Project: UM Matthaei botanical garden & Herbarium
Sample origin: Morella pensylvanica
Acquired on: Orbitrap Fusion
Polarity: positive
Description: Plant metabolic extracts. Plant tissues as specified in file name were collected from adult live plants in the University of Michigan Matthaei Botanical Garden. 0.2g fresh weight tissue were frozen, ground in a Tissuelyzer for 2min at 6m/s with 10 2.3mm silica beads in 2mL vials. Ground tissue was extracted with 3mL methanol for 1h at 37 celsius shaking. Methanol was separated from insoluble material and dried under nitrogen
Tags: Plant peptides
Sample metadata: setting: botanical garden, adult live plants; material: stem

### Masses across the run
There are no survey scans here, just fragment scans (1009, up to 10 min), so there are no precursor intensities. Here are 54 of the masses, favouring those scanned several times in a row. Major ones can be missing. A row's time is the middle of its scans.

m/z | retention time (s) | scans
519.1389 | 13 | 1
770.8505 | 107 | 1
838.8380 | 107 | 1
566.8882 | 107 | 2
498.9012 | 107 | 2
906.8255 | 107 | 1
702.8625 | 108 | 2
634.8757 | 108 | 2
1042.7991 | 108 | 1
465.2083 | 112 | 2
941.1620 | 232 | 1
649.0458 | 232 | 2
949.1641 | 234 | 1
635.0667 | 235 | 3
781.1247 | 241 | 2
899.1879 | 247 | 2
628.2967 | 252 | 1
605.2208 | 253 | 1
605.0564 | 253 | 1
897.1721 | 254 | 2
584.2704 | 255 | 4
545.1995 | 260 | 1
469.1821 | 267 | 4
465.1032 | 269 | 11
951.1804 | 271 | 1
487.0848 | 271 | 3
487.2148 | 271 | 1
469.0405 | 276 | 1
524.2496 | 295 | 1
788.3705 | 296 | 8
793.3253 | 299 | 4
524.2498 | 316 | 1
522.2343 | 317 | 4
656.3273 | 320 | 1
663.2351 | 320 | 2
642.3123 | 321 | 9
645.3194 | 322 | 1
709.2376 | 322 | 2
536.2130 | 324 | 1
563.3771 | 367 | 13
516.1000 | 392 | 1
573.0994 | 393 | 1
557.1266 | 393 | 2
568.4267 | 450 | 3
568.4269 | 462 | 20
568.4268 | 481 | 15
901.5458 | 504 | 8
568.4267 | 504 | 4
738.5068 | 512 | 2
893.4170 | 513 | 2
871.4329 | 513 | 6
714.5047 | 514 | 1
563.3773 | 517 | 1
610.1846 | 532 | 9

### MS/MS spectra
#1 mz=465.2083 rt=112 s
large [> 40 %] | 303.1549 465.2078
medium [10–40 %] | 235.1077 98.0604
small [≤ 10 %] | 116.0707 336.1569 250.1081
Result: [M+H]+ of C19H32N2O11; a weak lead is COC1=C(NC(CCC(N)=O)COC2OC(CO)C(O)C(O)C2O)CC(O)(CO)CC1=O or something close to it.
Structure candidates for C19H32N2O11 [M+H]+, most likely first: COC1=C(NC(CCC(N)=O)COC2OC(CO)C(O)C(O)C2O)CC(O)(CO)CC1=O, p=0.38; COC1=C(NC(CCC(N)=O)COC2C(CO)OC(O)C(O)C2O)CC(O)(CO)CC1=O, p=0.18; COC1=C(NC(CO)CCC(N)=O)CC(CO)(OC2C(CO)OC(O)C(O)C2O)CC1=O, p=0.03; other, p=0.41
Peak assignments: 98.0604 = C5H8NO+; 116.0707 = C5H10NO2+; 235.1077 = C12H15N2O3+; 250.1081 = C13H16NO4+; 303.1549 = C13H23N2O6+; 465.2078 = C19H33N2O11+ precursor

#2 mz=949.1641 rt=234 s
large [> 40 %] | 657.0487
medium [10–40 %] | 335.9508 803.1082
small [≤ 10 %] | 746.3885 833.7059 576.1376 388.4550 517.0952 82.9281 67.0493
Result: Ion C42H38NaO24+, likely [M+Na]+ of C42H38O24; structure open. Another ion of the same compound would help confirm this.
Peak assignments: 517.0952 = C22H22NaO13+; 803.1082 = C36H28NaO20+

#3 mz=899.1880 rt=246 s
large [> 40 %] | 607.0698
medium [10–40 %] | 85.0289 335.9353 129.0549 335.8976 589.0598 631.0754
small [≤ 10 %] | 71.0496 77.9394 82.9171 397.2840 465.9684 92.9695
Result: Ion C41H39O23+, likely [M+H]+ of C41H38O23; structure open. Likely class: Flavonoids. This scan alone may not settle the call.
Peak assignments: 71.0496 = C4H7O+; 85.0289 = C4H5O2+; 129.0549 = C6H9O3+; 589.0598 = C29H17O14+; 607.0698 = C29H19O15+

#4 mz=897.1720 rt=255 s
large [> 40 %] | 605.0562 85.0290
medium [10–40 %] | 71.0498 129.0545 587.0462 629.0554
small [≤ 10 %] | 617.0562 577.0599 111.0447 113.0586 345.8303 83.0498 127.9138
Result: Ion C41H37O23+, likely [M+H]+ of C41H36O23; structure open.
Peak assignments: 71.0498 = C4H7O+; 83.0498 = C5H7O+; 85.0290 = C4H5O2+; 111.0447 = C6H7O2+; 129.0545 = C6H9O3+; 577.0599 = C28H17O14+; 587.0462 = C29H15O14+; 605.0562 = C29H17O15+; 617.0562 = C30H17O15+; 629.0554 = C31H17O15+

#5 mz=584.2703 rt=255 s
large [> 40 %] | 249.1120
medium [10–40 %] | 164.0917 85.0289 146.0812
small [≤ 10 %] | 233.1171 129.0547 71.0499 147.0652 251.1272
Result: [M+NH4]+ of C28H38O12; a weak lead is COc1cc(C2c3c(cc(OC)c(O)c3OC)CC(CO)C2COC2OC(C)C(O)C(O)C2O)cc(OC)c1O or something close to it. Likely class: Lignan glycosides.
Peak assignments: 71.0499 = C4H7O+; 85.0289 = C4H5O2+; 129.0547 = C6H9O3+; 147.0652 = C6H11O4+; 164.0917 = C6H14NO4+; 233.1171 = C14H17O3+; 249.1120 = C14H17O4+; 251.1272 = C14H19O4+

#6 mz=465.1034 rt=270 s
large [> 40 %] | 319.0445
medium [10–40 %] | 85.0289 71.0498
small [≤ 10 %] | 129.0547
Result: Myricitrin, C21H20O12, [M+H]+, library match (level 2). SMILES CC1OC(Oc2c(-c3cc(O)c(O)c(O)c3)oc3cc(O)cc(O)c3c2=O)C(O)C(O)C1O A positional isomer or stereoisomer could give the same spectrum. (Phenylpropanoids and polyketides / Flavonoids).
Peak assignments: 71.0498 = C4H7O+; 85.0289 = C4H5O2+; 129.0547 = C6H9O3+; 319.0445 = C15H11O8+

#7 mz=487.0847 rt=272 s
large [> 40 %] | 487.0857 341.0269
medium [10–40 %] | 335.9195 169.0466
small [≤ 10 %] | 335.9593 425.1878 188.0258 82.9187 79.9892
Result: Appears at about the same time as scan 6, and together they fit one molecule, C21H20O12, as [M+H]+ there and [M+Na]+ here. [M+Na]+ of C21H20O12; probably Myricitrin, CC1OC(Oc2c(-c3cc(O)c(O)c(O)c3)oc3cc(O)cc(O)c3c2=O)C(O)C(O)C1O or a near isomer. Likely class: Flavonoids.
Structure candidates for C21H20O12 [M+Na]+, most likely first: Myricitrin, CC1OC(Oc2c(-c3cc(O)c(O)c(O)c3)oc3cc(O)cc(O)c3c2=O)C(O)C(O)C1O, p=0.40; other, p=0.60
Peak assignments: 169.0466 = C6H10NaO4+; 341.0269 = C15H10NaO8+; 487.0857 = C21H20NaO12+ precursor

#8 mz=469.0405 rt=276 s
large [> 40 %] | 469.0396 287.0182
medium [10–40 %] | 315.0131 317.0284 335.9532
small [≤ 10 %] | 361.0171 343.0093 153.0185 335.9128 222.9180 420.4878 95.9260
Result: Ion C22H13O12+, likely [M+H]+ of C22H12O12; structure open.
Peak assignments: 153.0185 = C7H5O4+; 317.0284 = C15H9O8+; 469.0396 = C22H13O12+ precursor

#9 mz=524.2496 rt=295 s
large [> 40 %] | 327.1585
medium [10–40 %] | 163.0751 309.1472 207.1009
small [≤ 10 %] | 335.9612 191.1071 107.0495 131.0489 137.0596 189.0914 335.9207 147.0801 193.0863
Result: Ion C26H38NO10+, likely [M+NH4]+ of C26H34O10; structure open.
Peak assignments: 107.0495 = C7H7O+; 131.0489 = C9H7O+; 137.0596 = C8H9O2+; 147.0801 = C10H11O+; 163.0751 = C10H11O2+; 189.0914 = C12H13O2+; 191.1071 = C12H15O2+; 193.0863 = C11H13O3+; 207.1009 = C12H15O3+; 327.1585 = C20H23O4+

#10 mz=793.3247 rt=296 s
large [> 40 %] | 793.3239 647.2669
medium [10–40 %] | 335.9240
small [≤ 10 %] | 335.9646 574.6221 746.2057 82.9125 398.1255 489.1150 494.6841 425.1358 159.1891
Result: Ion C37H54NaO17+, likely [M+Na]+ of C37H54O17; structure open. Another ion of the same compound would help confirm this.
Peak assignments: 647.2669 = C31H44NaO13+; 793.3239 = C37H54NaO17+ precursor

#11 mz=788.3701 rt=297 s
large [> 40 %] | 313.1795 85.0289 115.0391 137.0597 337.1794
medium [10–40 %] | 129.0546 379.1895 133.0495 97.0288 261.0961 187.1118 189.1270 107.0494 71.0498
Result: Appears at about the same time as scan 10, and the two masses fit one molecule, C37H54O17, as [M+Na]+ there and [M+NH4]+ here. So this ion is probably C37H58NO17+.
Peak assignments: 71.0498 = C4H7O+; 85.0289 = C4H5O2+; 97.0288 = C5H5O2+; 107.0494 = C7H7O+; 115.0391 = C5H7O3+; 129.0546 = C6H9O3+; 133.0495 = C5H9O4+; 137.0597 = C8H9O2+; 187.1118 = C13H15O+; 189.1270 = C13H17O+; 261.0961 = C11H17O7+; 313.1795 = C20H25O3+; 337.1794 = C22H25O3+; 379.1895 = C24H27O4+

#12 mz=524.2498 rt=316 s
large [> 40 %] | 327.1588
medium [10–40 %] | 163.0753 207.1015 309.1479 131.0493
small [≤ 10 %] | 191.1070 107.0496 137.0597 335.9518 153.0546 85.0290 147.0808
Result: Ion C26H38NO10+, likely [M+NH4]+ of C26H34O10; structure open.
Peak assignments: 85.0290 = C4H5O2+; 107.0496 = C7H7O+; 131.0493 = C9H7O+; 137.0597 = C8H9O2+; 147.0808 = C10H11O+; 153.0546 = C8H9O3+; 163.0753 = C10H11O2+; 191.1070 = C12H15O2+; 207.1015 = C12H15O3+; 327.1588 = C20H23O4+

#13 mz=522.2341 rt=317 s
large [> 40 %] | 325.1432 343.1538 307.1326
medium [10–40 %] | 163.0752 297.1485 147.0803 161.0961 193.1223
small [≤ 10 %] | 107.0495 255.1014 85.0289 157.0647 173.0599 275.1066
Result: Ion C26H36NO10+, likely [M+NH4]+ of C26H32O10; structure open. Likely class: Lignan glycosides.
Peak assignments: 85.0289 = C4H5O2+; 107.0495 = C7H7O+; 147.0803 = C10H11O+; 157.0647 = C11H9O+; 161.0961 = C11H13O+; 163.0752 = C10H11O2+; 173.0599 = C11H9O2+; 193.1223 = C12H17O2+; 255.1014 = C16H15O3+; 275.1066 = C19H15O2+; 297.1485 = C19H21O3+; 325.1432 = C20H21O4+; 343.1538 = C20H23O5+

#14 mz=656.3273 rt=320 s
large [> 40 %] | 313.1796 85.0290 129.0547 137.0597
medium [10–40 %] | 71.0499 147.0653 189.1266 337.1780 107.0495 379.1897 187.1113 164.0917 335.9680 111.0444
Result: Ion C32H50NO13+, likely [M+NH4]+ of C32H46O13; structure open.
Peak assignments: 71.0499 = C4H7O+; 85.0290 = C4H5O2+; 107.0495 = C7H7O+; 111.0444 = C6H7O2+; 129.0547 = C6H9O3+; 137.0597 = C8H9O2+; 147.0653 = C6H11O4+; 164.0917 = C6H14NO4+; 187.1113 = C13H15O+; 313.1796 = C20H25O3+

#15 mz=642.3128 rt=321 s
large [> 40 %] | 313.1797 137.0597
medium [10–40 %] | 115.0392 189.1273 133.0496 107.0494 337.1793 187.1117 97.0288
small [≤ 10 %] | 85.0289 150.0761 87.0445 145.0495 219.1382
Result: Ion C31H48NO13+, likely [M+NH4]+ of C31H44O13; structure open. Likely class: Diarylheptanoids.
Peak assignments: 85.0289 = C4H5O2+; 87.0445 = C4H7O2+; 97.0288 = C5H5O2+; 107.0494 = C7H7O+; 115.0392 = C5H7O3+; 133.0496 = C5H9O4+; 137.0597 = C8H9O2+; 145.0495 = C6H9O4+; 150.0761 = C5H12NO4+; 187.1117 = C13H15O+; 189.1273 = C13H17O+; 219.1382 = C14H19O2+; 313.1797 = C20H25O3+; 337.1793 = C22H25O3+

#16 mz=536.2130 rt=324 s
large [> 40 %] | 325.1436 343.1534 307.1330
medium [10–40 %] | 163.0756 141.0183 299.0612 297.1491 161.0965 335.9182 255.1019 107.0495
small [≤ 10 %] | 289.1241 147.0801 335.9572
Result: Ion C26H34NO11+, likely [M+NH4]+ of C26H30O11; structure open.
Peak assignments: 107.0495 = C7H7O+; 141.0183 = C6H5O4+; 147.0801 = C10H11O+; 161.0965 = C11H13O+; 163.0756 = C10H11O2+; 255.1019 = C16H15O3+; 289.1241 = C20H17O2+; 297.1491 = C19H21O3+; 299.0612 = C9H15O11+; 307.1330 = C20H19O3+; 325.1436 = C20H21O4+; 343.1534 = C20H23O5+

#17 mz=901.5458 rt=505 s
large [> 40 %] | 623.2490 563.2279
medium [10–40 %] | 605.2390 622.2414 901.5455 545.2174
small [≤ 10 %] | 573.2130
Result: [M+H]+ of C55H72N4O7; a weak lead is C=CC1=C(C)C2=NC1=CC1=NC(=C(CC)C1=CO)C=c1[nH]c3c(c1C)C(=O)C(O)(C(=O)OC)C=3C1=NC(=C2)C(C)C1CCC(=O)OCC=C(C)CCCC(C)CCCC(C)CCCC(C)C or something close to it.
Peak assignments: 545.2174 = C33H29N4O4+; 563.2279 = C33H31N4O5+; 573.2130 = C34H29N4O5+; 605.2390 = C35H33N4O6+; 622.2414 = C35H34N4O7+•; 623.2490 = C35H35N4O7+; 901.5455 = C55H73N4O7+ precursor

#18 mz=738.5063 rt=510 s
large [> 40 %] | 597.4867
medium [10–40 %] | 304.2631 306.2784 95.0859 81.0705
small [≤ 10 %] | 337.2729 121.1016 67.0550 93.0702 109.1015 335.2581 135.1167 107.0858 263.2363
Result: [M+H]+ of PE 36:5, C41H72NO8P (rule-based lipid annotation).
Peak assignments: 67.0550 = C5H7+; 81.0705 = C6H9+; 93.0702 = C7H9+; 95.0859 = C7H11+; 107.0858 = C8H11+; 109.1015 = C8H13+; 121.1016 = C9H13+; 135.1167 = C10H15+; 263.2363 = C18H31O+; 304.2631 = C20H34NO+; 306.2784 = C20H36NO+; 335.2581 = C21H35O3+; 337.2729 = C21H37O3+

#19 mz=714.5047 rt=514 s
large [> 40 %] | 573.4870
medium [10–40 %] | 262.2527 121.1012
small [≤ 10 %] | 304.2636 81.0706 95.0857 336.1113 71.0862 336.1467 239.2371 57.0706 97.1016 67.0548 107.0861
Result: PE 34:3, C39H72NO8P, [M+H]+; phosphatidylethanolamine by its class-specific fragments.
Peak assignments: 57.0706 = C4H9+; 67.0548 = C5H7+; 71.0862 = C5H11+; 81.0706 = C6H9+; 95.0857 = C7H11+; 97.1016 = C7H13+; 107.0861 = C8H11+; 121.1012 = C9H13+; 239.2371 = C16H31O+; 262.2527 = C18H32N+; 304.2636 = C20H34NO+; 573.4870 = C37H65O4+

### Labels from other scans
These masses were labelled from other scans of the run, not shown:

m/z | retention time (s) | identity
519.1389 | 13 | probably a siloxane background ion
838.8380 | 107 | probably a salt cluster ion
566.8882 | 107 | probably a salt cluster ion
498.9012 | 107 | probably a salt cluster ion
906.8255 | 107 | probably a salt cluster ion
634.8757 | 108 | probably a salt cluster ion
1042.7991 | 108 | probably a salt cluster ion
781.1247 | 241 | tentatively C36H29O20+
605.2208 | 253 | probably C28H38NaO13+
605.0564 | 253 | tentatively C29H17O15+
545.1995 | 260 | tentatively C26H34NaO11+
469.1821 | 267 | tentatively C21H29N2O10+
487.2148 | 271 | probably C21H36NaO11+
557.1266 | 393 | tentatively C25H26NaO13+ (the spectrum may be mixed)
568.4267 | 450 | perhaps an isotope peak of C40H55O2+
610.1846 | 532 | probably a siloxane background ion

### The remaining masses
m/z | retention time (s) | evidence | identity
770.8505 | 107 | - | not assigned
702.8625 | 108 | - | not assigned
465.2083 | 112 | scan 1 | tentatively COC1=C(NC(CCC(N)=O)COC2OC(CO)C(O)C(O)C2O)CC(O)(CO)CC1=O or an isomer, C19H32N2O11 [M+H]+
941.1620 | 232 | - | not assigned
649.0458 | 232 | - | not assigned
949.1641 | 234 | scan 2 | probably C42H38O24 [M+Na]+
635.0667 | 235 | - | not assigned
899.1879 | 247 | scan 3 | probably C41H38O23 [M+H]+
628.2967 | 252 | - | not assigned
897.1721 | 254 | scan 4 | probably C41H36O23 [M+H]+
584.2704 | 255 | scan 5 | tentatively COc1cc(C2c3c(cc(OC)c(O)c3OC)CC(CO)C2COC2OC(C)C(O)C(O)C2O)cc(OC)c1O or an isomer, C28H38O12 [M+NH4]+
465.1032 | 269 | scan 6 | putatively Myricitrin or an isomer, C21H20O12 [M+H]+
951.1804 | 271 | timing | probably [2M+Na]+ of the molecule that gives 465.1032 (putatively Myricitrin or an isomer)
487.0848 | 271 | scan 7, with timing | probably [M+Na]+ of the molecule that gives 465.1032 (putatively Myricitrin or an isomer)
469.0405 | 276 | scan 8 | probably C22H12O12 [M+H]+
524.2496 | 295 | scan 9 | probably C26H34O10 [M+NH4]+
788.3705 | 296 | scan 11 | probably C37H54O17 [M+NH4]+
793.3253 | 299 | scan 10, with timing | probably [M+Na]+ of the molecule that gives 788.3705 (C37H54O17)
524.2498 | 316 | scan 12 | probably C26H34O10 [M+NH4]+
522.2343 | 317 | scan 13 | probably C26H32O10 [M+NH4]+
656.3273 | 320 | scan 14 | probably C32H46O13 [M+NH4]+
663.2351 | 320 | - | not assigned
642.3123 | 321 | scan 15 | probably C31H44O13 [M+NH4]+
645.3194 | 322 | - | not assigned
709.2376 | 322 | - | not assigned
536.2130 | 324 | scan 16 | probably C26H30O11 [M+NH4]+
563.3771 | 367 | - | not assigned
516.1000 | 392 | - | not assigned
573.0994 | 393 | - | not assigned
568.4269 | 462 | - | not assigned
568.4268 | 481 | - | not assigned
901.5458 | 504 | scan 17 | tentatively C=CC1=C(C)C2=NC1=CC1=NC(=C(CC)C1=CO)C=c1[nH]c3c(c1C)C(=O)C(O)(C(=O)OC)C=3C1=NC(=C2)C(C)C1CCC(=O)OCC=C(C)CCCC(C)CCCC(C)CCCC(C)C or an isomer, C55H72N4O7 [M+H]+
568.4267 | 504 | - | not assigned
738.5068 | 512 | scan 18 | PE 36:5, C41H72NO8P [M+H]+
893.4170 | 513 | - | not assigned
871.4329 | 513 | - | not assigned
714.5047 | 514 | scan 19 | PE 34:3, C39H72NO8P [M+H]+
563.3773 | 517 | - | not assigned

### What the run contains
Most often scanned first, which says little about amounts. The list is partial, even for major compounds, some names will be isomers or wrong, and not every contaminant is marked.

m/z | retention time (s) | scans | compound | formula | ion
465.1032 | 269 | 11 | putatively Myricitrin or an isomer | C21H20O12 | [M+H]+
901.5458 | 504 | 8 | tentatively C=CC1=C(C)C2=NC1=CC1=NC(=C(CC)C1=CO)C=c1[nH]c3c(c1C)C(=O)C(O)(C(=O)OC)C=3C1=NC(=C2)C(C)C1CCC(=O)OCC=C(C)CCCC(C)CCCC(C)CCCC(C)C or an isomer | C55H72N4O7 | [M+H]+
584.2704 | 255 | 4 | tentatively COc1cc(C2c3c(cc(OC)c(O)c3OC)CC(CO)C2COC2OC(C)C(O)C(O)C2O)cc(OC)c1O or an isomer | C28H38O12 | [M+NH4]+
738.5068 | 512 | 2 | PE 36:5 | C41H72NO8P | [M+H]+
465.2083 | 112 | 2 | tentatively COC1=C(NC(CCC(N)=O)COC2OC(CO)C(O)C(O)C2O)CC(O)(CO)CC1=O or an isomer | C19H32N2O11 | [M+H]+
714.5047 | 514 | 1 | PE 34:3 | C39H72NO8P | [M+H]+